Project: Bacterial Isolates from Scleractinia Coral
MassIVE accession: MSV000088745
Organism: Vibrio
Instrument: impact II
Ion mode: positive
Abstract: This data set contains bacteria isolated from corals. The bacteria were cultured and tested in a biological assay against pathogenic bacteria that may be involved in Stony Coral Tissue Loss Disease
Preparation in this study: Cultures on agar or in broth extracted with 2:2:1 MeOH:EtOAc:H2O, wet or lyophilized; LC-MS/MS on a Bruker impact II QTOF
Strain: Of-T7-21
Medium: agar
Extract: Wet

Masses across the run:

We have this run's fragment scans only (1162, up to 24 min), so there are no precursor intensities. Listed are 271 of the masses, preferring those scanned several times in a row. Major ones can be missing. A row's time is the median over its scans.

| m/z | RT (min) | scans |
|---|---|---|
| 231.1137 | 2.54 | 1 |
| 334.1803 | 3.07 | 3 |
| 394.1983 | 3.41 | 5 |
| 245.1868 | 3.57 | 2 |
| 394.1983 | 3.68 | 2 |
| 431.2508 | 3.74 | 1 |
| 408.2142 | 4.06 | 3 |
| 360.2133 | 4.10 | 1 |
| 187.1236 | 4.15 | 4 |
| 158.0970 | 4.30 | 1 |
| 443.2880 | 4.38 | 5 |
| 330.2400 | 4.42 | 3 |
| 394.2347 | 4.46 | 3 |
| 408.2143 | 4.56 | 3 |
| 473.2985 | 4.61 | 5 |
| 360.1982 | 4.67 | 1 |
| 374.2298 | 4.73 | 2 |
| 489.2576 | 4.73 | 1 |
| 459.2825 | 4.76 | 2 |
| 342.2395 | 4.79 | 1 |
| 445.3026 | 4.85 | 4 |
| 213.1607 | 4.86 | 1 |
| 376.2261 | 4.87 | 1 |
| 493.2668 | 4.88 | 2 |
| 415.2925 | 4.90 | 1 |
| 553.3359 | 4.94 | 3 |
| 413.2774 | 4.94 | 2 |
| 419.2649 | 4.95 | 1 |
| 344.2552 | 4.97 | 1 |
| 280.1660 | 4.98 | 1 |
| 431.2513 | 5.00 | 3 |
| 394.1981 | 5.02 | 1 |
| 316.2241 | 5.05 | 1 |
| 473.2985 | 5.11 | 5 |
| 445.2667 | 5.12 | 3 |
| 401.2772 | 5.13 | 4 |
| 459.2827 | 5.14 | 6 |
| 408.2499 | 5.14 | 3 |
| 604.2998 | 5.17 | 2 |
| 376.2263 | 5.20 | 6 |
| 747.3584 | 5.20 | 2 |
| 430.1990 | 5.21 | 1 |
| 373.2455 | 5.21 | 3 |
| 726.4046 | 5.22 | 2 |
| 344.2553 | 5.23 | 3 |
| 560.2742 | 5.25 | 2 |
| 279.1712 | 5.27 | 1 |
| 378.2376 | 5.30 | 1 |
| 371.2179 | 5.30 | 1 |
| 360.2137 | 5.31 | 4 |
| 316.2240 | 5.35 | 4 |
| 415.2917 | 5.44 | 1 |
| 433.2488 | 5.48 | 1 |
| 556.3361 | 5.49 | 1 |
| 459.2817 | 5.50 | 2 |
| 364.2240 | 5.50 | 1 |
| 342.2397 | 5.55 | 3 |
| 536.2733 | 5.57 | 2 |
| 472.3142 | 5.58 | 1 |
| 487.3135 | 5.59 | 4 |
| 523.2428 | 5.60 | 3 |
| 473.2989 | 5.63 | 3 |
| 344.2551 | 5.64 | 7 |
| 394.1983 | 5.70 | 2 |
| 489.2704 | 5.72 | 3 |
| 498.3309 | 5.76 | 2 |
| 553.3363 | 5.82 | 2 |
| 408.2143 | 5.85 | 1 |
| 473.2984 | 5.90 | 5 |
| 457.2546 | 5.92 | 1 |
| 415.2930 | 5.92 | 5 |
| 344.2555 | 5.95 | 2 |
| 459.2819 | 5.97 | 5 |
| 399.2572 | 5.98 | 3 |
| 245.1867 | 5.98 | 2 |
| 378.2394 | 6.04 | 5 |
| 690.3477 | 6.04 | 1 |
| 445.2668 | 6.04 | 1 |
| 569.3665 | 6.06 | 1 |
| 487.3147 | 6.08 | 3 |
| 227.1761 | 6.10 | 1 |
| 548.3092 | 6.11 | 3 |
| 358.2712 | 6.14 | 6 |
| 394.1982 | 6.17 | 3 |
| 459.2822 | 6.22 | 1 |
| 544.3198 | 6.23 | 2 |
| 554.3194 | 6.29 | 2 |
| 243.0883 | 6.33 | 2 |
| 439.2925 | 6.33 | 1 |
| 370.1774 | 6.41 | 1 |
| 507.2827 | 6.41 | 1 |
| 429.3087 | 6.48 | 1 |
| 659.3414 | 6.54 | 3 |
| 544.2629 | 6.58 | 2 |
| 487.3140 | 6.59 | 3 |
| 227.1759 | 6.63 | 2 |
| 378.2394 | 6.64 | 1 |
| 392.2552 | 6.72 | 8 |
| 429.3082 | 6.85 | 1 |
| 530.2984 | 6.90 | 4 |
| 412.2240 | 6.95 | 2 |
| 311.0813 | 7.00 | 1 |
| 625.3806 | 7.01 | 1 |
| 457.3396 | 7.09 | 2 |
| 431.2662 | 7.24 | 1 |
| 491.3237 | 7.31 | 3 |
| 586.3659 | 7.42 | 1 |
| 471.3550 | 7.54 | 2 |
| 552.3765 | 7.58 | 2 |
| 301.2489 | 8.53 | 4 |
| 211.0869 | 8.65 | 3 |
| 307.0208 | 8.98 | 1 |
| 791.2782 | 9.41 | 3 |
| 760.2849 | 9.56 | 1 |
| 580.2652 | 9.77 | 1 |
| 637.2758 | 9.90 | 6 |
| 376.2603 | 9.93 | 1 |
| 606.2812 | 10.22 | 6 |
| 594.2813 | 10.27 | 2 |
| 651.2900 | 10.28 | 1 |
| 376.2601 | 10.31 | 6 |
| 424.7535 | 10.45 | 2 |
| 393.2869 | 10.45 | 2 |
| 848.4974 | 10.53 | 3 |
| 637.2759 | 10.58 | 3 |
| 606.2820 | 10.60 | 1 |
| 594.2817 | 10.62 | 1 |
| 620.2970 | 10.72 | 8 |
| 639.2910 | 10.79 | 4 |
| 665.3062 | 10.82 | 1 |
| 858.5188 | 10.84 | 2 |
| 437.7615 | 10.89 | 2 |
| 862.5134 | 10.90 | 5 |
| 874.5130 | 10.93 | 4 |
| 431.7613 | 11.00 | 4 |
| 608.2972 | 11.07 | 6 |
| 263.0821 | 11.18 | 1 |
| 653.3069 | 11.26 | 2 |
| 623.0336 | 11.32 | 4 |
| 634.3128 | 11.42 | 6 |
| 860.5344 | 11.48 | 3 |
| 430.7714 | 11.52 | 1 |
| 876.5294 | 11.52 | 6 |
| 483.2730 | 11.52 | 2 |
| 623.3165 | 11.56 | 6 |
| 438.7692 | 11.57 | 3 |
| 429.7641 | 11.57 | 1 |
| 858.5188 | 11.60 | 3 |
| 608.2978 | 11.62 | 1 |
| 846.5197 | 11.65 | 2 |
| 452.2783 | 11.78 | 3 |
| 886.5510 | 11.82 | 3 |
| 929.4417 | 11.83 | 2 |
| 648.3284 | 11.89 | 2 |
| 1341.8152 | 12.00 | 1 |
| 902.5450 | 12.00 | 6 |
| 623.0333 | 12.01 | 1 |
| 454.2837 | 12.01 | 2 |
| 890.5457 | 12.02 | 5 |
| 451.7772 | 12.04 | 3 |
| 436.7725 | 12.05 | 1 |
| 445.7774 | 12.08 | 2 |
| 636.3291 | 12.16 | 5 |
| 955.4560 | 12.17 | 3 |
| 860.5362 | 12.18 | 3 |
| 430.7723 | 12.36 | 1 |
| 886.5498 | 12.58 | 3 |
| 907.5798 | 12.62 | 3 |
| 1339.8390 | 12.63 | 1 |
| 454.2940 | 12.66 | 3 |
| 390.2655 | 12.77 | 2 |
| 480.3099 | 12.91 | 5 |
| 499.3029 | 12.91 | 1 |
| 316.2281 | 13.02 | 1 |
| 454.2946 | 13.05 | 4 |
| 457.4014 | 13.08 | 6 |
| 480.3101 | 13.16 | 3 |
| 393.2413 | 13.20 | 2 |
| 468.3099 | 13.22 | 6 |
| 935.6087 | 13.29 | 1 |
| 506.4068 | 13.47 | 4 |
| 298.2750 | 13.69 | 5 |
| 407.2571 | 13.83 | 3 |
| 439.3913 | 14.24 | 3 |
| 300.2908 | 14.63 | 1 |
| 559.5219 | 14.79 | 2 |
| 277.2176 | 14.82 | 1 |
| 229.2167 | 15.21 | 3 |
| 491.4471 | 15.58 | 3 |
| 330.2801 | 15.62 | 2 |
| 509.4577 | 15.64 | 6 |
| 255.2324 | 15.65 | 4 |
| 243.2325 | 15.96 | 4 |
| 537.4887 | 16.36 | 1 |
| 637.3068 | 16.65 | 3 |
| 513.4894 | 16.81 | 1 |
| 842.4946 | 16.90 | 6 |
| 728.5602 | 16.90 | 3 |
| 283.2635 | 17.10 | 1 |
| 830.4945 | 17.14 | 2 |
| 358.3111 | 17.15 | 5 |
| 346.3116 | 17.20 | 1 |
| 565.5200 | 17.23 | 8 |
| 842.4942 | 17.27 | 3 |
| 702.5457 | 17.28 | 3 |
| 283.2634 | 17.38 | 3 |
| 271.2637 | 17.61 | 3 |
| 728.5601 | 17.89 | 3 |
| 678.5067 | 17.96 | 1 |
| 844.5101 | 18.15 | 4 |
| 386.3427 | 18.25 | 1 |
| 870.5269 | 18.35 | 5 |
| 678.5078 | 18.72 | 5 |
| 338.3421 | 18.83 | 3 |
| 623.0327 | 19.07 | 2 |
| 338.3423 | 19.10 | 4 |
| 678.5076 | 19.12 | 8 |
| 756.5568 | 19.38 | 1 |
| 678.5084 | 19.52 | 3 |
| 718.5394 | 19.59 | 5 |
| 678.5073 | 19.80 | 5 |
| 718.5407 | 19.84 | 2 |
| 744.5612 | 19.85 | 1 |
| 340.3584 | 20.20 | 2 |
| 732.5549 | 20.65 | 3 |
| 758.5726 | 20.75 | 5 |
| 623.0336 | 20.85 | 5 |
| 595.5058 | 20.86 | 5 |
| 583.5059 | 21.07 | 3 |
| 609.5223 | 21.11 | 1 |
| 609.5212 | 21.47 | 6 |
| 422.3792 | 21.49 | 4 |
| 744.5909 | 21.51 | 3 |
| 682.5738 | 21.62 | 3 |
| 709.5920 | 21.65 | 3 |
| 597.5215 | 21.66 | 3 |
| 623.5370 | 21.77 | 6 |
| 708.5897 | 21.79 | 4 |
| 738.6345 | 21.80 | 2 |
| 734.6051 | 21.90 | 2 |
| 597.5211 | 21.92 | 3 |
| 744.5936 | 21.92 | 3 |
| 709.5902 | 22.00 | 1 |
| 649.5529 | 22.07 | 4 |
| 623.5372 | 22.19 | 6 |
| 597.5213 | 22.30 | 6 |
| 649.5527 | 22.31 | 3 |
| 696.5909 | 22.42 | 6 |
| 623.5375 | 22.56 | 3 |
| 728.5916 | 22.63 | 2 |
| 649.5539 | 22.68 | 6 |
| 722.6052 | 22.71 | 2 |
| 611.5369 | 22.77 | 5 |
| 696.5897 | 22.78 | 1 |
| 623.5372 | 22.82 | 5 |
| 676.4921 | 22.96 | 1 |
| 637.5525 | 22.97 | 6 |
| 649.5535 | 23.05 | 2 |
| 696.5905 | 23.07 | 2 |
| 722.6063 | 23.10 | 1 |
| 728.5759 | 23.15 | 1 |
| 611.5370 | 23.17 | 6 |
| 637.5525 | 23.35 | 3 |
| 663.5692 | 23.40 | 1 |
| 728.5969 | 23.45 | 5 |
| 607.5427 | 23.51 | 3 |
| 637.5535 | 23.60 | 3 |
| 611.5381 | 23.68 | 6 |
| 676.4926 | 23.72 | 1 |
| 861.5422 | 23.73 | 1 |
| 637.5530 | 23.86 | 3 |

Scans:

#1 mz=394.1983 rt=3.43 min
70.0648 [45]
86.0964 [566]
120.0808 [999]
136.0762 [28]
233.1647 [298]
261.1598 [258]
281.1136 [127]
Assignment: Tentatively Ile-Phe-Asp, CCC(C)C(N)C(=O)NC(Cc1ccccc1)C(=O)NC(CC(=O)O)C(=O)O or a related isomer (C19H27N3O6, [M+H]+). Confidence 0.51. Likely class: Carboxylic acids and derivatives.
Peak formulas, by exact mass:
- 70.0648 = C4H8N+
- 86.0964 = C5H12N+
- 120.0808 = C8H10N+
- 233.1647 = C14H21N2O+ loss of C5H7NO5
- 261.1598 = C15H21N2O2+ loss of C4H7NO4
- 281.1136 = C13H17N2O5+ loss of C6H11NO

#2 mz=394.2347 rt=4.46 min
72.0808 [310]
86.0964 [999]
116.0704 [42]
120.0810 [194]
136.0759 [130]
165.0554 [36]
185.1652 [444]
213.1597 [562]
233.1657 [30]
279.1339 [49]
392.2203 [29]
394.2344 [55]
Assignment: Tentatively Leu-Val-Tyr, CC(C)CC(N)C(=O)NC(C(=O)NC(Cc1ccc(O)cc1)C(=O)O)C(C)C or a related isomer (C20H31N3O5, [M+H]+). Confidence 0.52. Likely class: Polypeptides.
Structure candidates for C20H31N3O5 [M+H]+, most likely first:
- Leu-Val-Tyr, CC(C)CC(N)C(=O)NC(C(=O)NC(Cc1ccc(O)cc1)C(=O)O)C(C)C (41%)
- Ile-Val-Tyr, CCC(C)C(N)C(=O)NC(C(=O)NC(Cc1ccc(O)cc1)C(=O)O)C(C)C (12%)
- something else (47%)
Peak formulas, by exact mass:
- 72.0808 = C4H10N+
- 86.0964 = C5H12N+
- 116.0704 = C5H10NO2+
- 120.0810 = C8H10N+
- 136.0759 = C8H10NO+
- 185.1652 = C10H21N2O+
- 213.1597 = C11H21N2O2+ loss of C9H11NO3
- 279.1339 = C14H19N2O4+ loss of C6H13NO
- 394.2344 = C20H32N3O5+ precursor

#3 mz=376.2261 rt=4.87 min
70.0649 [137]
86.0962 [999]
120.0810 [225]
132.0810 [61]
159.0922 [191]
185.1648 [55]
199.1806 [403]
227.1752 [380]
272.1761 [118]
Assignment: Tentatively Leu-Ile-Met, CCC(C)C(NC(=O)C(N)CC(C)C)C(=O)NC(CCSC)C(=O)O or a related isomer (C17H33N3O4S, [M+H]+). Confidence 0.51.
Peak formulas, by exact mass:
- 70.0649 = C4H8N+
- 86.0962 = C5H12N+
- 120.0810 = C8H10N+
- 132.0810 = C9H10N+
- 159.0922 = C10H11N2+
- 185.1648 = C10H21N2O+ loss of C7H13NO3S
- 199.1806 = C11H23N2O+ loss of C6H11NO3S
- 227.1752 = C12H23N2O2+ loss of C5H11NO2S
- 272.1761 = C16H22N3O+

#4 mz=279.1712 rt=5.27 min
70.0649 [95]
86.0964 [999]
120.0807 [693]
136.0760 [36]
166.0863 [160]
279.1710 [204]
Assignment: Tentatively H-Leu-Phe-OH, CC(C)CC(N)C(=O)NC(Cc1ccccc1)C(=O)O or a related isomer (C15H22N2O3, [M+H]+). Confidence 0.53. Likely class: Carboxylic acids and derivatives.
Peak formulas, by exact mass:
- 70.0649 = C4H8N+
- 86.0964 = C5H12N+ loss of C10H11NO3
- 120.0807 = C8H10N+ loss of C7H13NO3
- 166.0863 = C9H12NO2+ loss of C6H11NO
- 279.1710 = C15H23N2O3+ precursor

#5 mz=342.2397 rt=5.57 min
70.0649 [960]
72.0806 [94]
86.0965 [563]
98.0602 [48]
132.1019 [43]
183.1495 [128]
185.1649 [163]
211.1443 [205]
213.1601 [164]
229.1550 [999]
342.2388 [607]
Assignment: Neutral formula C17H31N3O4 ([M+H]+); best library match diprotin A, SMILES CCC(C)C(N)C(=O)N1CCCC1C(=O)NC(C(=O)O)C(C)CC. Isomers are not excluded. (Organic acids and derivatives / Carboxylic acids and derivatives).
Peak formulas, by exact mass:
- 70.0649 = C4H8N+
- 72.0806 = C4H10N+
- 86.0965 = C5H12N+
- 98.0602 = C5H8NO+
- 132.1019 = C6H14NO2+
- 183.1495 = C10H19N2O+ loss of C7H13NO3
- 211.1443 = C11H19N2O2+ loss of C6H13NO2
- 229.1550 = C11H21N2O3+ loss of C6H11NO
- 342.2388 = C17H32N3O4+ precursor

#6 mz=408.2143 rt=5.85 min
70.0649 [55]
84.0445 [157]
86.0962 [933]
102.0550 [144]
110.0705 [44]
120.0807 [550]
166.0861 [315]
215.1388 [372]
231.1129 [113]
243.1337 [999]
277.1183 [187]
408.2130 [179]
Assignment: Tentatively Ile-Glu-Phe, CCC(C)C(N)C(=O)NC(CCC(=O)O)C(=O)NC(Cc1ccccc1)C(=O)O or a related isomer (C20H29N3O6, [M+H]+). Confidence 0.53.
Structure candidates for C20H29N3O6 [M+H]+, most likely first:
- Ile-Glu-Phe, CCC(C)C(N)C(=O)NC(CCC(=O)O)C(=O)NC(Cc1ccccc1)C(=O)O (34%)
- Leu-Glu-Phe, CC(C)CC(N)C(=O)NC(CCC(=O)O)C(=O)NC(Cc1ccccc1)C(=O)O (9%)
- Glu-Ile-Phe, CCC(C)C(NC(=O)C(N)CCC(=O)O)C(=O)NC(Cc1ccccc1)C(=O)O (4%)
- something else (53%)
Peak formulas, by exact mass:
- 70.0649 = C4H8N+
- 84.0445 = C4H6NO+
- 86.0962 = C5H12N+
- 102.0550 = C4H8NO2+
- 110.0705 = C5H8N3+
- 120.0807 = C8H10N+
- 166.0861 = C9H12NO2+
- 215.1388 = C10H19N2O3+ loss of C10H11NO3
- 231.1129 = C13H15N2O2+ loss of C7H15NO4
- 243.1337 = C11H19N2O4+ loss of C9H11NO2
- 277.1183 = C14H17N2O4+ loss of C6H13NO2
- 408.2130 = C20H30N3O6+ precursor

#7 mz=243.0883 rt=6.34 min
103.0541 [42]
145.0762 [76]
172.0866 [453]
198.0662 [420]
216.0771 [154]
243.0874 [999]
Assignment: C12H10N4O2, seen as [M+H]+. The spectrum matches lumichrome, Cc1cc2nc3nc(O)nc(O)c3nc2cc1C (MSI level 2). Compound class: Organoheterocyclic compounds > Pteridines and derivatives.
Peak formulas, by exact mass:
- 103.0541 = C8H7+ loss of C4H4N4O2
- 145.0762 = C9H9N2+ loss of C3H2N2O2
- 172.0866 = C10H10N3+ loss of C2HNO2
- 198.0662 = C11H8N3O+ loss of CH3NO
- 216.0771 = C11H10N3O2+ loss of HCN
- 243.0874 = C12H11N4O2+ precursor

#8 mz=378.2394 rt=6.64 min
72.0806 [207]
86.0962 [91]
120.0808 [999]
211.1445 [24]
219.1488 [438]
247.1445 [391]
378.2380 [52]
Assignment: Tentatively Phe-Leu-Val, CC(C)CC(NC(=O)C(N)Cc1ccccc1)C(=O)NC(C(=O)O)C(C)C or a related isomer (C20H31N3O4, [M+H]+). Confidence 0.53. Likely class: Polypeptides.
Peak formulas, by exact mass:
- 72.0806 = C4H10N+
- 86.0962 = C5H12N+
- 120.0808 = C8H10N+
- 219.1488 = C13H19N2O+ loss of C7H13NO3
- 247.1445 = C14H19N2O2+ loss of C6H13NO2
- 378.2380 = C20H32N3O4+ precursor

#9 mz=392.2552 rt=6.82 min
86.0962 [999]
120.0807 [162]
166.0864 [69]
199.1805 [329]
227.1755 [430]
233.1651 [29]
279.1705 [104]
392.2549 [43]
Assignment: Tentatively Leu-Leu-Phe, CC(C)CC(N)C(=O)NC(CC(C)C)C(=O)NC(Cc1ccccc1)C(=O)O or a related isomer (C21H33N3O4, [M+H]+). Confidence 0.52. Likely class: Polypeptides.
Structure candidates for C21H33N3O4 [M+H]+, most likely first:
- Leu-Leu-Phe, CC(C)CC(N)C(=O)NC(CC(C)C)C(=O)NC(Cc1ccccc1)C(=O)O (21%)
- Ile-Leu-Phe, CCC(C)C(N)C(=O)NC(CC(C)C)C(=O)NC(Cc1ccccc1)C(=O)O (5%)
- Leu-Ile-Phe, CCC(C)C(NC(=O)C(N)CC(C)C)C(=O)NC(Cc1ccccc1)C(=O)O (5%)
- Ile-Ile-Phe, CCC(C)C(N)C(=O)NC(C(=O)NC(Cc1ccccc1)C(=O)O)C(C)CC (4%)
- something else (65%)
Peak formulas, by exact mass:
- 86.0962 = C5H12N+
- 120.0807 = C8H10N+
- 166.0864 = C9H12NO2+
- 199.1805 = C11H23N2O+ loss of C10H11NO3
- 227.1755 = C12H23N2O2+ loss of C9H11NO2
- 279.1705 = C15H23N2O3+ loss of C6H11NO
- 392.2549 = C21H34N3O4+ precursor

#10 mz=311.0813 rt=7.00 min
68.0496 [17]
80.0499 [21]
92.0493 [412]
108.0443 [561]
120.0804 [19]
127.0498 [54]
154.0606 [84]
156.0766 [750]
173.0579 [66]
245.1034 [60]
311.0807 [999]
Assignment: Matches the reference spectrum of Sulfadimethoxine. Formula C12H14N4O4S, ion [M+H]+, structure COc1cc(NS(=O)(=O)c2ccc(N)cc2)nc(OC)n1. Class: Benzene and substituted derivatives.
Peak formulas, by exact mass:
- 68.0496 = C4H6N+
- 92.0493 = C6H6N+ (piece *c1ccc(N)cc1)
- 108.0443 = C6H6NO+
- 127.0498 = C5H7N2O2+ loss of C7H8N2O2S
- 154.0606 = C6H8N3O2+ (piece *Nc1cc(OC)nc(OC)n1)
- 156.0766 = C6H10N3O2+ (piece *Nc1cc(OC)nc(OC)n1)
- 245.1034 = C12H13N4O2+ loss of H2O2S
- 311.0807 = C12H15N4O4S+ precursor

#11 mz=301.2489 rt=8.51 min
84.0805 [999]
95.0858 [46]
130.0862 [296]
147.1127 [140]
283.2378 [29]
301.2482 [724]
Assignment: [M+H]+ of Lys-C10:0 (C16H32N2O3); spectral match. OC(=O)C(CCCCN)NC(=O)CCCCCCCCC Ambiguous: C10:0 N-Acyl Lysine (CCCCCCCCCC(=O)NCCCCC(N)C(=O)O) fits too.
Peak formulas, by exact mass:
- 84.0805 = C5H10N+
- 95.0858 = C7H11+
- 130.0862 = C6H12NO2+ loss of C10H21NO
- 147.1127 = C6H15N2O2+ loss of C10H18O
- 301.2482 = C16H33N2O3+ precursor

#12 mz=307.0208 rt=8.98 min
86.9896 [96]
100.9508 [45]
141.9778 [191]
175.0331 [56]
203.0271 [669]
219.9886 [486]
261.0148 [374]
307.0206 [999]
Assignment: [M+H]+ of C13H10N2O3S2; best candidate, uncertain: O=C(O)C1CSC(c2csc(-c3ccccc3O)n2)=N1. Confidence 0.53. Likely class: Carboxylic acids and derivatives.
Structure candidates for C13H10N2O3S2 [M+H]+, most likely first:
- O=C(O)C1CSC(c2csc(-c3ccccc3O)n2)=N1 (53%)
- C=COc1ccc2nc(C3=NC(C(=O)O)CS3)sc2c1 (6%)
- O=C(O)C1CSC(C=Cc2nc3ccc(O)cc3s2)=N1 (3%)
- something else (38%)
Peak formulas, by exact mass:
- 86.9896 = C3H3OS+
- 100.9508 = C3HS2+
- 141.9778 = C5H4NS2+ loss of C8H7NO3
- 175.0331 = C9H7N2S+ loss of C4H4O3S
- 203.0271 = C10H7N2OS+ loss of C3H4O2S
- 219.9886 = C10H6NOS2+ loss of C3H5NO2
- 261.0148 = C12H9N2OS2+ loss of CH2O2
- 307.0206 = C13H11N2O3S2+ precursor

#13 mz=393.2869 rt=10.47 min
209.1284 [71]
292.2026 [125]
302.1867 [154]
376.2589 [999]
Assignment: [M+NH4]+ of C21H33N3O3; best candidate, uncertain: CC(C)(C)C(=O)Nc1cc(NC(=O)C(C)(C)C)cc(NC(=O)C(C)(C)C)c1. Confidence 0.65. Likely class: Benzene and substituted derivatives.
Structure candidates for C21H33N3O3 [M+NH4]+, most likely first:
- CC(C)(C)C(=O)Nc1cc(NC(=O)C(C)(C)C)cc(NC(=O)C(C)(C)C)c1 (65%)
- N-[3,5-bis(2-methylbutanoylamino)phenyl]-2-methylbutanamide, CCC(C)C(=O)Nc1cc(NC(=O)C(C)CC)cc(NC(=O)C(C)CC)c1 (5%)
- something else (30%)
Peak formulas, by exact mass:
- 209.1284 = C11H17N2O2+ loss of C10H20N2O
- 292.2026 = C16H26N3O2+ loss of C5H11NO
- 302.1867 = C19H26O3+•
- 376.2589 = C21H34N3O3+ loss of NH3

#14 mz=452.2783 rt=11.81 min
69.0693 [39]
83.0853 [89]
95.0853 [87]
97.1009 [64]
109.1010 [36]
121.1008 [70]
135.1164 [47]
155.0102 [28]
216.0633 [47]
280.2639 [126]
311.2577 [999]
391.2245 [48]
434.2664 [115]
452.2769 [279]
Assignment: LPE 16:1, C21H42NO7P, [M+H]+; lysophosphatidylethanolamine by its class-specific fragments. The chain is known only by its carbons and double bonds.
Peak formulas, by exact mass:
- 83.0853 = C6H11+
- 95.0853 = C7H11+
- 97.1009 = C7H13+
- 121.1008 = C9H13+
- 135.1164 = C10H15+
- 216.0633 = C5H15NO6P+
- 280.2639 = C18H34NO+ loss of C3H9O6P
- 311.2577 = C19H35O3+ loss of C2H8NO4P
- 391.2245 = C19H36O6P+ loss of C2H7NO
- 434.2664 = C21H41NO6P+ loss of H2O
- 452.2769 = C21H43NO7P+ precursor

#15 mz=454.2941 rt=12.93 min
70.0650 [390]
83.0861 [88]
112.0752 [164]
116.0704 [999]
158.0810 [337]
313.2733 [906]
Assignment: LPE 16:0, C21H44NO7P, [M+H]+; lysophosphatidylethanolamine by its class-specific fragments. Branching and the place of the chain on the backbone are not determined.
Peak formulas, by exact mass:
- 70.0650 = C4H8N+
- 83.0861 = C6H11+
- 112.0752 = C6H10NO+
- 116.0704 = C5H10NO2+
- 158.0810 = C7H12NO3+
- 313.2733 = C19H37O3+ loss of C2H8NO4P

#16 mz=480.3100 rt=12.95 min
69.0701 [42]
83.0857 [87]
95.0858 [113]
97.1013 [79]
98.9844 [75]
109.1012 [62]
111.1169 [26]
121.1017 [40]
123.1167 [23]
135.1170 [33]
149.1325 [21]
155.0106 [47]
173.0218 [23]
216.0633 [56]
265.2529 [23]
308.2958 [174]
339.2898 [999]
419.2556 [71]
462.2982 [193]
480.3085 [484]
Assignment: LPE 18:1, C23H46NO7P, [M+H]+; lysophosphatidylethanolamine by its class-specific fragments.
Peak formulas, by exact mass:
- 69.0701 = C5H9+
- 83.0857 = C6H11+
- 95.0858 = C7H11+
- 97.1013 = C7H13+
- 98.9844 = H4O4P+
- 109.1012 = C8H13+
- 155.0106 = C3H8O5P+
- 216.0633 = C5H15NO6P+
- 308.2958 = C20H38NO+ loss of C3H9O6P
- 339.2898 = C21H39O3+ loss of C2H8NO4P
- 419.2556 = C21H40O6P+ loss of C2H7NO
- 462.2982 = C23H45NO6P+ loss of H2O
- 480.3085 = C23H47NO7P+ precursor

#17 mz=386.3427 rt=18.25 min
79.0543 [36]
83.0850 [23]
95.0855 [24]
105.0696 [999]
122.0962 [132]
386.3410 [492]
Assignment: [M+H]+ of FA 18:1 amide of phenethylamine, C26H43NO; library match, given at the level the spectrum supports. Belongs to N-acyl amide.
Peak formulas, by exact mass:
- 79.0543 = C6H7+
- 83.0850 = C6H11+
- 95.0855 = C7H11+
- 105.0696 = C8H9+
- 122.0962 = C8H12N+
- 386.3410 = C26H44NO+ precursor

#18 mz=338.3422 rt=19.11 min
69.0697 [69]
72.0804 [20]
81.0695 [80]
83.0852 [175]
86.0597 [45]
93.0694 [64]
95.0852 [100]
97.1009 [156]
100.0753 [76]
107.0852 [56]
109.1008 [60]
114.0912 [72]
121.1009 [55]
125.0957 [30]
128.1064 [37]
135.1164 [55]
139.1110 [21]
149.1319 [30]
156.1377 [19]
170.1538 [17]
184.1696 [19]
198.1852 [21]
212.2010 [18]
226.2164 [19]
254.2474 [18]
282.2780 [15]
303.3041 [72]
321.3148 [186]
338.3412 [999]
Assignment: Level 3: C22H43NO | [M+H]+ | FA 22:1 amide or isomer. The chain is known only by its carbons and double bonds. Compound class: fatty acid amide.
Peak formulas, by exact mass:
- 69.0697 = C5H9+
- 81.0695 = C6H9+
- 83.0852 = C6H11+
- 86.0597 = C4H8NO+
- 93.0694 = C7H9+
- 95.0852 = C7H11+
- 97.1009 = C7H13+
- 100.0753 = C5H10NO+
- 107.0852 = C8H11+
- 109.1008 = C8H13+
- 114.0912 = C6H12NO+
- 121.1009 = C9H13+
- 125.0957 = C8H13O+
- 128.1064 = C7H14NO+
- 135.1164 = C10H15+
- 139.1110 = C9H15O+ loss of C13H29N
- 149.1319 = C11H17+
- 156.1377 = C9H18NO+ loss of C13H26
- 170.1538 = C10H20NO+ loss of C12H24
- 184.1696 = C11H22NO+ loss of C11H22
- 198.1852 = C12H24NO+ loss of C10H20
- 212.2010 = C13H26NO+ loss of C9H18
- 226.2164 = C14H28NO+ loss of C8H16
- 254.2474 = C16H32NO+ loss of C6H12
- 303.3041 = C22H39+ loss of H2O + NH3
- 321.3148 = C22H41O+ loss of NH3
- 338.3412 = C22H44NO+ precursor

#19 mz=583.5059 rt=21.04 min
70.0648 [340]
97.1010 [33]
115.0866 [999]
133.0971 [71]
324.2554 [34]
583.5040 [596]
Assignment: Tentatively CCCCCCCCCCCCCCC(=O)OC(CCCCCC)CCCCCCC(=O)NC(CCCN)C(=O)O or a related isomer (C34H66N2O5, [M+H]+). Confidence 0.53. Likely class: Carboxylic acids and derivatives.
Structure candidates for C34H66N2O5 [M+H]+, most likely first:
- CCCCCCCCCCCCCCC(=O)OC(CCCCCC)CCCCCCC(=O)NC(CCCN)C(=O)O (15%)
- CCCCCCCCCCCC(CC(=O)NC(CCCN)C(=O)O)OC(=O)CCCCCCCCCCCC(C)C (in silico) (5%)
- something else (80%)
Peak formulas, by exact mass:
- 70.0648 = C4H8N+
- 115.0866 = C5H11N2O+
- 133.0971 = C5H13N2O2+
- 583.5040 = C34H67N2O5+ precursor

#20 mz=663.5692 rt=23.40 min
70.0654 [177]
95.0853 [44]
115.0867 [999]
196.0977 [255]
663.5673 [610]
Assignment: Tentatively CCCCCCCC=CCCCCCCCC(=O)OC(C=CCCCCCCCC)CCCCCCC(=O)NC(CCCN)C(=O)O or a related isomer (C40H74N2O5, [M+H]+). Confidence 0.52.
Structure candidates for C40H74N2O5 [M+H]+, most likely first:
- CCCCCCCC=CCCCCCCCC(=O)OC(C=CCCCCCCCC)CCCCCCC(=O)NC(CCCN)C(=O)O (9%)
- CCCCCC=CCC=CCCCCCCCC(=O)OC(CCCCCCCC)CCCCCCCC(=O)NC(CCCN)C(=O)O (7%)
- CCCCC=CCC=CC(CCCCCCC(=O)NC(CCCN)C(=O)O)OC(=O)CCCCCCCCCCCCCCCCC (6%)
- CCCCCC=CCC=CCCCCCCCCCC(=O)OC(CCCCCCC)CCCCCCC(=O)NC(CCCN)C(=O)O (6%)
- CCCCCCC=CCC=CCCCCCCCC(=O)OC(CCCCCCCC)CCCCCCC(=O)NC(CCCN)C(=O)O (5%)
- something else (67%)
Peak formulas, by exact mass:
- 70.0654 = C4H8N+
- 95.0853 = C7H11+
- 115.0867 = C5H11N2O+
- 663.5673 = C40H75N2O5+ precursor

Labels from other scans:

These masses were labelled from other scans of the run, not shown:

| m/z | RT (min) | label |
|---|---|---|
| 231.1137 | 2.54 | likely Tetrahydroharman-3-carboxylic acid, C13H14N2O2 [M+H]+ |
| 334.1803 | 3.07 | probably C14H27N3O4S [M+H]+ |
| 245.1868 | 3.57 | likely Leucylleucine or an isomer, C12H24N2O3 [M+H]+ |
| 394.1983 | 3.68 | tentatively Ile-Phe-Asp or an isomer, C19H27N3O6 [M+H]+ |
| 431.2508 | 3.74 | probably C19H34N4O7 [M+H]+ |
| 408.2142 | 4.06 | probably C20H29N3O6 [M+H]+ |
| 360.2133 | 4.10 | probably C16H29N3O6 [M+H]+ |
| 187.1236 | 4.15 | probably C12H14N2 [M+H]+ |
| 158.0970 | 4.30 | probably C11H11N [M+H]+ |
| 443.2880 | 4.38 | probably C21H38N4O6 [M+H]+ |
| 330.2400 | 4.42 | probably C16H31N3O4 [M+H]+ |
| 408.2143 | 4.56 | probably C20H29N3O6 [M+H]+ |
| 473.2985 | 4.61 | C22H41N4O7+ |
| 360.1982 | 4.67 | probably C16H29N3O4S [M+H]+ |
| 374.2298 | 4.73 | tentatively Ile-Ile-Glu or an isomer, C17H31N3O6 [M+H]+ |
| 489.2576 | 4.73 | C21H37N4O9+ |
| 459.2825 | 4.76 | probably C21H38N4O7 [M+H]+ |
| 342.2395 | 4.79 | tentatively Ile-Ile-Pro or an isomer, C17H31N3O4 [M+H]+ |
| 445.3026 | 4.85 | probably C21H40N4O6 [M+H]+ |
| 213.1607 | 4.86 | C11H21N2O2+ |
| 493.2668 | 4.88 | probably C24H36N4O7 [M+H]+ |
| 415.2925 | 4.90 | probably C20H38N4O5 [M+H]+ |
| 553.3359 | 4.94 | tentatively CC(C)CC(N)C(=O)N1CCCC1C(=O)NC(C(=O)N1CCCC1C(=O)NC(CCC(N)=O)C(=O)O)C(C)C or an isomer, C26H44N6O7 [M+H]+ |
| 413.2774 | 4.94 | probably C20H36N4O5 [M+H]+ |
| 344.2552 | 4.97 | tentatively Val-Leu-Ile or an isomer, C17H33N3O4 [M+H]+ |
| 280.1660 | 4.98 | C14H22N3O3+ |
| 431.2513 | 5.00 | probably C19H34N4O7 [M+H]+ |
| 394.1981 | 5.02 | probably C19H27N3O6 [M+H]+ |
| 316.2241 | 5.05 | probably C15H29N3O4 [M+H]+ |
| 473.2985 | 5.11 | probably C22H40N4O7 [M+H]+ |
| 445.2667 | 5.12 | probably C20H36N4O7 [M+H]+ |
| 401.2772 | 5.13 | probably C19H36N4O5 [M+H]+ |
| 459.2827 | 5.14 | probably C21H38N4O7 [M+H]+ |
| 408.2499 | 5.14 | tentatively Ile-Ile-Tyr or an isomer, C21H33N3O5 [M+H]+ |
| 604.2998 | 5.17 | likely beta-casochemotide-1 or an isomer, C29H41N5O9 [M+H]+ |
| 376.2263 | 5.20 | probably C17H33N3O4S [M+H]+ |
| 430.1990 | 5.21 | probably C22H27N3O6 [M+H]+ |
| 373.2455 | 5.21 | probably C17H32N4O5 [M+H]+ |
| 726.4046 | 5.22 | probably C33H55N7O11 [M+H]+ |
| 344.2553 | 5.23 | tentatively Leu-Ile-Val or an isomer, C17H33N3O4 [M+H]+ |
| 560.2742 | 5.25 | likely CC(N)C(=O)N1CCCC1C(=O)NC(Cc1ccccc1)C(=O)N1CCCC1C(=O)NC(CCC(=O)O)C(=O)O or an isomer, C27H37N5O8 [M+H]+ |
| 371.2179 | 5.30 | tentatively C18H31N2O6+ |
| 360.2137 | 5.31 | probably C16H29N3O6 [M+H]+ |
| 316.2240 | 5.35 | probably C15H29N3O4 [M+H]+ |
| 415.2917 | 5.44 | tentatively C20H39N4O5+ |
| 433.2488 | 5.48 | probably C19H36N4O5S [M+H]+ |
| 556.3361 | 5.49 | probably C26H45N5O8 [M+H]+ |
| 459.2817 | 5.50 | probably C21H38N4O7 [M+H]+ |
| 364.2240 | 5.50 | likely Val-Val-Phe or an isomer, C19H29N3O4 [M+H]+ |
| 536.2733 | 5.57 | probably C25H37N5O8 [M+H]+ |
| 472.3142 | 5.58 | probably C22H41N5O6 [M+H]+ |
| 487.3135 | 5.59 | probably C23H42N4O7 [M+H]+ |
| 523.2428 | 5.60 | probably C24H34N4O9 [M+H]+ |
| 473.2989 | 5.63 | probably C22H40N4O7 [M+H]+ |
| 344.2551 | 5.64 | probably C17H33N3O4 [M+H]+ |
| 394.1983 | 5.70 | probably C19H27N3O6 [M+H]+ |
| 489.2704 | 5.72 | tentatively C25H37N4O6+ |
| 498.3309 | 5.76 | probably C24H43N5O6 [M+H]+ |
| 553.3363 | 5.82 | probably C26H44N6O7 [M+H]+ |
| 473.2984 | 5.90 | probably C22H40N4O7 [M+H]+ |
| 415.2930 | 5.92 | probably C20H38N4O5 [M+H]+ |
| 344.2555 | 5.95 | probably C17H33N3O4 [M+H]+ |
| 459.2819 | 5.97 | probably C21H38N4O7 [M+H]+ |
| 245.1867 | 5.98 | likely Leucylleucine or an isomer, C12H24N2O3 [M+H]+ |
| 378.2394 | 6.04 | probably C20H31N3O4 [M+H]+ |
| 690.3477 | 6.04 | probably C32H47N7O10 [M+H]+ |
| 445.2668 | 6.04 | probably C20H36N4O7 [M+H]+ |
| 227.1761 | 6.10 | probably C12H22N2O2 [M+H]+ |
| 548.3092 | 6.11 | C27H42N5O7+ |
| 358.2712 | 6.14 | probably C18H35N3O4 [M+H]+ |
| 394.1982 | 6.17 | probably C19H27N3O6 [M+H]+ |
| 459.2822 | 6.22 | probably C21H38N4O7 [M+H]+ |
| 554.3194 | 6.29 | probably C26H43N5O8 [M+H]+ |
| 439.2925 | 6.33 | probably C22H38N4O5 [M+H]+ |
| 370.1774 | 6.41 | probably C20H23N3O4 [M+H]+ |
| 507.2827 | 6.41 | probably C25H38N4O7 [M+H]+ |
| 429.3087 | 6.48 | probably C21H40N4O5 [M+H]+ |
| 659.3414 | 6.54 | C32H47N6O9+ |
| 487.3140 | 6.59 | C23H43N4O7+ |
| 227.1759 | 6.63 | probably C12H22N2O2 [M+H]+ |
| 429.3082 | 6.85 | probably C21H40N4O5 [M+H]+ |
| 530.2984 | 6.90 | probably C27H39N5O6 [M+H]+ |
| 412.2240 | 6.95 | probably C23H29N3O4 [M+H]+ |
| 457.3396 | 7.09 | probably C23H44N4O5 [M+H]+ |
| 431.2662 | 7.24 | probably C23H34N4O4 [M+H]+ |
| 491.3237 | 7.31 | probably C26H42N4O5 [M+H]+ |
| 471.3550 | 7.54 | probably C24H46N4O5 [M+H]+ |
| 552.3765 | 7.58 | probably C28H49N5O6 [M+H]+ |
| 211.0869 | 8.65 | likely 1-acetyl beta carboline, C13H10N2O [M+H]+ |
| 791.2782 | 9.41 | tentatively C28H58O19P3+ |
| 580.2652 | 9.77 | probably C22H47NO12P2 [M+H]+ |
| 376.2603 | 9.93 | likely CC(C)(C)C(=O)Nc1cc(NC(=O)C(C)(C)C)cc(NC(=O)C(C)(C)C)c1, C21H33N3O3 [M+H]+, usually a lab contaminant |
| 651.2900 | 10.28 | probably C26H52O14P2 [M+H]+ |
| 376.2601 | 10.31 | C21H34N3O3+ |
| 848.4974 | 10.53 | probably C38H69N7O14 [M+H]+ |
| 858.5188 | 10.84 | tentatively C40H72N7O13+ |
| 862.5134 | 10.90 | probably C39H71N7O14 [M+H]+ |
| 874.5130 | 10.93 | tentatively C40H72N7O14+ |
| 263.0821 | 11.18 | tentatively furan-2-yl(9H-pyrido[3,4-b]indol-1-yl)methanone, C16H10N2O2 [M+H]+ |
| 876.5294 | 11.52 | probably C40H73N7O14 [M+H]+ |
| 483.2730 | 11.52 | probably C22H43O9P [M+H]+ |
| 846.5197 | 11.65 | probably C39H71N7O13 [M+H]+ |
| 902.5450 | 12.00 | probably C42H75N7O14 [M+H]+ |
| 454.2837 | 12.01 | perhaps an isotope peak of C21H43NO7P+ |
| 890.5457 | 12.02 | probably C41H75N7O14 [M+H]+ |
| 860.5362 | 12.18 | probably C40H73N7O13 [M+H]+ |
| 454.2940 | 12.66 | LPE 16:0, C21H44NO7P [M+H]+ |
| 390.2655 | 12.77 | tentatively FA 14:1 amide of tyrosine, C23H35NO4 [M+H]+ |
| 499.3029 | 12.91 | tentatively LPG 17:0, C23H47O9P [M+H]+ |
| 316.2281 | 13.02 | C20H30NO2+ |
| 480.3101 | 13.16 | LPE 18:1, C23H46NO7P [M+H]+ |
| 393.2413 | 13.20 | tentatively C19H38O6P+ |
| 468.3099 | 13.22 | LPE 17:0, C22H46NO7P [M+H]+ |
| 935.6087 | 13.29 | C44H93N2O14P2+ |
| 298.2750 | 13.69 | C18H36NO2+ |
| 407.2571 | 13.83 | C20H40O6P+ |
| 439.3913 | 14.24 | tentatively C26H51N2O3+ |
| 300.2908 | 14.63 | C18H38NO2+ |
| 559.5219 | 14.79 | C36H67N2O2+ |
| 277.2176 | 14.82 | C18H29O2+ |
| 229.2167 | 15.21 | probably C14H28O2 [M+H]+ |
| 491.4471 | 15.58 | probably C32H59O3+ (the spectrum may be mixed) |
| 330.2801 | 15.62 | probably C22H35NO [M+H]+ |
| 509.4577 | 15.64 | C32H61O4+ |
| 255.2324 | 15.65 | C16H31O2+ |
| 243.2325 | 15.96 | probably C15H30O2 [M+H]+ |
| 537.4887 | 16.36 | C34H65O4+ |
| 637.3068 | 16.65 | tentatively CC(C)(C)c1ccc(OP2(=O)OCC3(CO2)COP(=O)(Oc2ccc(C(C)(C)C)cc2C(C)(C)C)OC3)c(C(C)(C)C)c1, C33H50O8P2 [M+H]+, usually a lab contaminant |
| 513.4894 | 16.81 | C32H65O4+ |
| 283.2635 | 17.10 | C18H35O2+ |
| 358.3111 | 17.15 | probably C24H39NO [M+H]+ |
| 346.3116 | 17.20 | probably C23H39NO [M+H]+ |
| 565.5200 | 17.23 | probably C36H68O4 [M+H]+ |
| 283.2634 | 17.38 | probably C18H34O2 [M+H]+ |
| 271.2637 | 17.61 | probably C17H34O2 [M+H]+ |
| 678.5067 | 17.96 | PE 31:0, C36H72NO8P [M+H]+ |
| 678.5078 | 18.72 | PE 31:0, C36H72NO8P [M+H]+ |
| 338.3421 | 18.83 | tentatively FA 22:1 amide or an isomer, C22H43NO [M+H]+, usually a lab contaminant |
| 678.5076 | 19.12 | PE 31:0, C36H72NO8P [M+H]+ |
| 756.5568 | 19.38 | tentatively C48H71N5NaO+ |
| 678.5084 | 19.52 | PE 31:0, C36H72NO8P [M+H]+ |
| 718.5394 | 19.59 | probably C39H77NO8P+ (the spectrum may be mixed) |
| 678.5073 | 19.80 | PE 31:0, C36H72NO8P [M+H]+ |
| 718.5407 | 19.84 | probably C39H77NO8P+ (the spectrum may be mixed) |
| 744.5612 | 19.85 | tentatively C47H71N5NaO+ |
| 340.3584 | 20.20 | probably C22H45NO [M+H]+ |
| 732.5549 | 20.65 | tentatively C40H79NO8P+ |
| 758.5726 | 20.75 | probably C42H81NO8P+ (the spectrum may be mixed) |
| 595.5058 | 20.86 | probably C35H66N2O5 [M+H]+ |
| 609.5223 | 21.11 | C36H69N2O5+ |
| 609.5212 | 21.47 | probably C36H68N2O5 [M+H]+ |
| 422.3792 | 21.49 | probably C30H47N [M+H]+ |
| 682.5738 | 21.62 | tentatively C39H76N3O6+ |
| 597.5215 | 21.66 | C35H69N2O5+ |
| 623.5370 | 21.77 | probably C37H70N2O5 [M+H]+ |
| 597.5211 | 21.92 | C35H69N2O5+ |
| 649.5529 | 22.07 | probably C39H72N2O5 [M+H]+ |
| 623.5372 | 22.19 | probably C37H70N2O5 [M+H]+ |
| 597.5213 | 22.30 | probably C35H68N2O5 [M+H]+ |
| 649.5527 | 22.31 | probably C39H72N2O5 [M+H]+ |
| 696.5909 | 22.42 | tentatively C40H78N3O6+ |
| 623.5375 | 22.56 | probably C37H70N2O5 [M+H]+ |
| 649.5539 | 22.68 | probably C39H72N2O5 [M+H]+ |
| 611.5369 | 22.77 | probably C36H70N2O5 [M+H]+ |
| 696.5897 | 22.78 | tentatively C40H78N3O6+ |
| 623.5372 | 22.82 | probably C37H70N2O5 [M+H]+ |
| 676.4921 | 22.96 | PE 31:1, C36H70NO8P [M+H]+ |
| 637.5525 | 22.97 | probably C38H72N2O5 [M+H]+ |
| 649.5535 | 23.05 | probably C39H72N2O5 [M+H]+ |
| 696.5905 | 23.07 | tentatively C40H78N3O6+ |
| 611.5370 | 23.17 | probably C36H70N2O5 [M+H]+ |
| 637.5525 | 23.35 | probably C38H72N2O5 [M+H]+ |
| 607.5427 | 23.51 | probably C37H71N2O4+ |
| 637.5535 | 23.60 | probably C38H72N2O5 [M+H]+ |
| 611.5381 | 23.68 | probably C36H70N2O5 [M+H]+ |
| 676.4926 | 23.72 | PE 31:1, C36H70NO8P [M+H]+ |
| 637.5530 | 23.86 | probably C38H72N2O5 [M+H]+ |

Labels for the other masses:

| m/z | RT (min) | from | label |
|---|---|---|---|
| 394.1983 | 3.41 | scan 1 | tentatively Ile-Phe-Asp or an isomer, C19H27N3O6 [M+H]+ |
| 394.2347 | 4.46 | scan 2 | tentatively Leu-Val-Tyr or an isomer, C20H31N3O5 [M+H]+ |
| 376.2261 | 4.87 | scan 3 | tentatively Leu-Ile-Met or an isomer, C17H33N3O4S [M+H]+ |
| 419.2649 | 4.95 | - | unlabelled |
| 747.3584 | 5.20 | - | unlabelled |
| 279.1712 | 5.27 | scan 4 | tentatively H-Leu-Phe-OH or an isomer, C15H22N2O3 [M+H]+ |
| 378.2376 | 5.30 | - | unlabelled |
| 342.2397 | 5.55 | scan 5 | putatively diprotin A or an isomer, C17H31N3O4 [M+H]+ |
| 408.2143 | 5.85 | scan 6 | tentatively Ile-Glu-Phe or an isomer, C20H29N3O6 [M+H]+ |
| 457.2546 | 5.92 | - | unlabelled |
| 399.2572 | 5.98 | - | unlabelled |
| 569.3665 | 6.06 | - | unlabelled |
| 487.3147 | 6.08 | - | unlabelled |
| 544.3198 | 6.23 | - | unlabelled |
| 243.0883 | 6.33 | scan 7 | putatively lumichrome, C12H10N4O2 [M+H]+ |
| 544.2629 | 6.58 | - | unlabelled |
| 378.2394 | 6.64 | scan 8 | tentatively Phe-Leu-Val or an isomer, C20H31N3O4 [M+H]+ |
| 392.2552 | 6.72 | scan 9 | tentatively Leu-Leu-Phe or an isomer, C21H33N3O4 [M+H]+ |
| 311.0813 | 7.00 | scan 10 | putatively Sulfadimethoxine, C12H14N4O4S [M+H]+, often an added standard |
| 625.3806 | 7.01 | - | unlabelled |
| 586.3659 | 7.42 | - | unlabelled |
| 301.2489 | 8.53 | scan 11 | putatively Lys-C10:0 or an isomer, C16H32N2O3 [M+H]+ |
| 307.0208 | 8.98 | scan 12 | tentatively O=C(O)C1CSC(c2csc(-c3ccccc3O)n2)=N1, C13H10N2O3S2 [M+H]+ |
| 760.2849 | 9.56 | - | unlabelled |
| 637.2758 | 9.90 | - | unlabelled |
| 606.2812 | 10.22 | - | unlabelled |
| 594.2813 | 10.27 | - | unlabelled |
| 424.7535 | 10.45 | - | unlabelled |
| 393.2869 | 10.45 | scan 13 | tentatively CC(C)(C)C(=O)Nc1cc(NC(=O)C(C)(C)C)cc(NC(=O)C(C)(C)C)c1, C21H33N3O3 [M+NH4]+, usually a lab contaminant |
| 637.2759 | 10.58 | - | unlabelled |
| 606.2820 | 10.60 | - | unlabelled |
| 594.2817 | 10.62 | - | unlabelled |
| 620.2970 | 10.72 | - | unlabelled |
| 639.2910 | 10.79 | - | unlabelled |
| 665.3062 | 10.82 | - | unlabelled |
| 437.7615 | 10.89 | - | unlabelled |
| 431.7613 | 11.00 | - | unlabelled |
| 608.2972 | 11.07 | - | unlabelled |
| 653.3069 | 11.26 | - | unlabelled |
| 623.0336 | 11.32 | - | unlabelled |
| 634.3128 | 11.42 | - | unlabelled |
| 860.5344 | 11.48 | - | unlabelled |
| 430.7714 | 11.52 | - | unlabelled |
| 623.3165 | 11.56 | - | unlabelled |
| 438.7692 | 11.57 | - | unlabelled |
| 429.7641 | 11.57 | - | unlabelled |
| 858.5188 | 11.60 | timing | probably [M+H-H2O]+ of the molecule that gives 876.5294 (C40H73N7O14) |
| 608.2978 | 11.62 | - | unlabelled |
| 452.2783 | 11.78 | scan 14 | LPE 16:1, C21H42NO7P [M+H]+ |
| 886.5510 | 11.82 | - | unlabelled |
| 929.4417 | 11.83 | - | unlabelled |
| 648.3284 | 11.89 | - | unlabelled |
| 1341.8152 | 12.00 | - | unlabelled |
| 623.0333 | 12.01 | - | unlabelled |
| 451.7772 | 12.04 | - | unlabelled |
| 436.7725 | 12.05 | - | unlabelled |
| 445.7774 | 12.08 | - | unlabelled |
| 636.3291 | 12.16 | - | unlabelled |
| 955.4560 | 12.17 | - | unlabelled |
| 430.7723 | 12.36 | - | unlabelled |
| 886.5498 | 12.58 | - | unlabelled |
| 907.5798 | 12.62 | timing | probably [2M+H]+ of the molecule that gives 454.2940 (LPE 16:0) |
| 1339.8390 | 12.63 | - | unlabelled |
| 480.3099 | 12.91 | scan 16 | LPE 18:1, C23H46NO7P [M+H]+ |
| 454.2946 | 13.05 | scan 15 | LPE 16:0, C21H44NO7P [M+H]+ |
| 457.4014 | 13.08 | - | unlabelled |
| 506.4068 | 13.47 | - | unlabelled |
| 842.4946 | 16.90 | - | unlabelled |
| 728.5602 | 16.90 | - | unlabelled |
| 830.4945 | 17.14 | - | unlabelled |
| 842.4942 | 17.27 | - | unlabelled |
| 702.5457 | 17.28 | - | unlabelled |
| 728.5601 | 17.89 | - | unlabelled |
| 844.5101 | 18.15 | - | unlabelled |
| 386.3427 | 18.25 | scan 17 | putatively FA 18:1 amide of phenethylamine, C26H43NO [M+H]+ |
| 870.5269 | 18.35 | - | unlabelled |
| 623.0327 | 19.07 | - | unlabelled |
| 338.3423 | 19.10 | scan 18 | tentatively FA 22:1 amide or an isomer, C22H43NO [M+H]+, usually a lab contaminant |
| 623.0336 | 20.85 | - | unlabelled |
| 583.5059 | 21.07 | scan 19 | tentatively CCCCCCCCCCCCCCC(=O)OC(CCCCCC)CCCCCCC(=O)NC(CCCN)C(=O)O or an isomer, C34H66N2O5 [M+H]+ |
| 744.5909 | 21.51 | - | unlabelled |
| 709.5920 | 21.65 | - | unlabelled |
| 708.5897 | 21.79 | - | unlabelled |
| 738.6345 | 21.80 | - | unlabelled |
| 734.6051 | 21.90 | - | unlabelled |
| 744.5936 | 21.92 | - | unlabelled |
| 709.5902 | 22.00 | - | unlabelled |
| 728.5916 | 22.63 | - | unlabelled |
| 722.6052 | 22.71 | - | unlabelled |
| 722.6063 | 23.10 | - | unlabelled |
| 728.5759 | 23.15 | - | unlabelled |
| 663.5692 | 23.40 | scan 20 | tentatively CCCCCCCC=CCCCCCCCC(=O)OC(C=CCCCCCCCC)CCCCCCC(=O)NC(CCCN)C(=O)O or an isomer, C40H74N2O5 [M+H]+ |
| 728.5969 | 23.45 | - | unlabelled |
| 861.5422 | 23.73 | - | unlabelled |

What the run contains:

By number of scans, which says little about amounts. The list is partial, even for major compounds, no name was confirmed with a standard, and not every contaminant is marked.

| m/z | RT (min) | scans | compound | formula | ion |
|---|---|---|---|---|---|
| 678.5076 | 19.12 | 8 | PE 31:0 | C36H72NO8P | [M+H]+ |
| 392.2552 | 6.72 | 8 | tentatively Leu-Leu-Phe or an isomer | C21H33N3O4 | [M+H]+ |
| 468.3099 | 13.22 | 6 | LPE 17:0 | C22H46NO7P | [M+H]+ |
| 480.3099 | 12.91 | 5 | LPE 18:1 | C23H46NO7P | [M+H]+ |
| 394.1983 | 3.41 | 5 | tentatively Ile-Phe-Asp or an isomer | C19H27N3O6 | [M+H]+ |
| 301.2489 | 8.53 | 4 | putatively Lys-C10:0 or an isomer | C16H32N2O3 | [M+H]+ |
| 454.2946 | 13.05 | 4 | LPE 16:0 | C21H44NO7P | [M+H]+ |
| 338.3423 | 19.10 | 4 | tentatively FA 22:1 amide or an isomer, usually a lab contaminant | C22H43NO | [M+H]+ |
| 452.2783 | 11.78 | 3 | LPE 16:1 | C21H42NO7P | [M+H]+ |
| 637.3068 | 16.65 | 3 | tentatively CC(C)(C)c1ccc(OP2(=O)OCC3(CO2)COP(=O)(Oc2ccc(C(C)(C)C)cc2C(C)(C)C)OC3)c(C(C)(C)C)c1, usually a lab contaminant | C33H50O8P2 | [M+H]+ |
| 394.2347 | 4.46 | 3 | tentatively Leu-Val-Tyr or an isomer | C20H31N3O5 | [M+H]+ |
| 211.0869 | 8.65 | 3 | likely 1-acetyl beta carboline | C13H10N2O | [M+H]+ |
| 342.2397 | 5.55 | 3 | putatively diprotin A or an isomer | C17H31N3O4 | [M+H]+ |
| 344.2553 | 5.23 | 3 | tentatively Leu-Ile-Val or an isomer | C17H33N3O4 | [M+H]+ |
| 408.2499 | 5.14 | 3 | tentatively Ile-Ile-Tyr or an isomer | C21H33N3O5 | [M+H]+ |
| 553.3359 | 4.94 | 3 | tentatively CC(C)CC(N)C(=O)N1CCCC1C(=O)NC(C(=O)N1CCCC1C(=O)NC(CCC(N)=O)C(=O)O)C(C)C or an isomer | C26H44N6O7 | [M+H]+ |
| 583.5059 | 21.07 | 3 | tentatively CCCCCCCCCCCCCCC(=O)OC(CCCCCC)CCCCCCC(=O)NC(CCCN)C(=O)O or an isomer | C34H66N2O5 | [M+H]+ |
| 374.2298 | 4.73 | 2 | tentatively Ile-Ile-Glu or an isomer | C17H31N3O6 | [M+H]+ |
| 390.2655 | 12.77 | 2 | tentatively FA 14:1 amide of tyrosine | C23H35NO4 | [M+H]+ |
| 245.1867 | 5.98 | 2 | likely Leucylleucine or an isomer | C12H24N2O3 | [M+H]+ |
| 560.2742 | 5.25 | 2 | likely CC(N)C(=O)N1CCCC1C(=O)NC(Cc1ccccc1)C(=O)N1CCCC1C(=O)NC(CCC(=O)O)C(=O)O or an isomer | C27H37N5O8 | [M+H]+ |
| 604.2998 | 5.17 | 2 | likely beta-casochemotide-1 or an isomer | C29H41N5O9 | [M+H]+ |
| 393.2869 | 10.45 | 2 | tentatively CC(C)(C)C(=O)Nc1cc(NC(=O)C(C)(C)C)cc(NC(=O)C(C)(C)C)c1, usually a lab contaminant | C21H33N3O3 | [M+NH4]+ |
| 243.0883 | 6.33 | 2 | putatively lumichrome | C12H10N4O2 | [M+H]+ |
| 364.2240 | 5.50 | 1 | likely Val-Val-Phe or an isomer | C19H29N3O4 | [M+H]+ |
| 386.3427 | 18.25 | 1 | putatively FA 18:1 amide of phenethylamine | C26H43NO | [M+H]+ |
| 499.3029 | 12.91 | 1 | tentatively LPG 17:0 | C23H47O9P | [M+H]+ |
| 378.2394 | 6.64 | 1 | tentatively Phe-Leu-Val or an isomer | C20H31N3O4 | [M+H]+ |
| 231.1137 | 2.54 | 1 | likely Tetrahydroharman-3-carboxylic acid | C13H14N2O2 | [M+H]+ |
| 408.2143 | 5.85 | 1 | tentatively Ile-Glu-Phe or an isomer | C20H29N3O6 | [M+H]+ |
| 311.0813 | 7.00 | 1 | putatively Sulfadimethoxine, often an added standard | C12H14N4O4S | [M+H]+ |
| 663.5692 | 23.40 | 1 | tentatively CCCCCCCC=CCCCCCCCC(=O)OC(C=CCCCCCCCC)CCCCCCC(=O)NC(CCCN)C(=O)O or an isomer | C40H74N2O5 | [M+H]+ |
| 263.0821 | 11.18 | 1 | tentatively furan-2-yl(9H-pyrido[3,4-b]indol-1-yl)methanone | C16H10N2O2 | [M+H]+ |
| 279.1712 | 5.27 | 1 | tentatively H-Leu-Phe-OH or an isomer | C15H22N2O3 | [M+H]+ |
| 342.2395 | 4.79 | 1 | tentatively Ile-Ile-Pro or an isomer | C17H31N3O4 | [M+H]+ |
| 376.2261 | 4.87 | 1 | tentatively Leu-Ile-Met or an isomer | C17H33N3O4S | [M+H]+ |
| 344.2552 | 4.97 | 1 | tentatively Val-Leu-Ile or an isomer | C17H33N3O4 | [M+H]+ |
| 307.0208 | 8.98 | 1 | tentatively O=C(O)C1CSC(c2csc(-c3ccccc3O)n2)=N1 | C13H10N2O3S2 | [M+H]+ |
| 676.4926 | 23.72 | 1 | PE 31:1 | C36H70NO8P | [M+H]+ |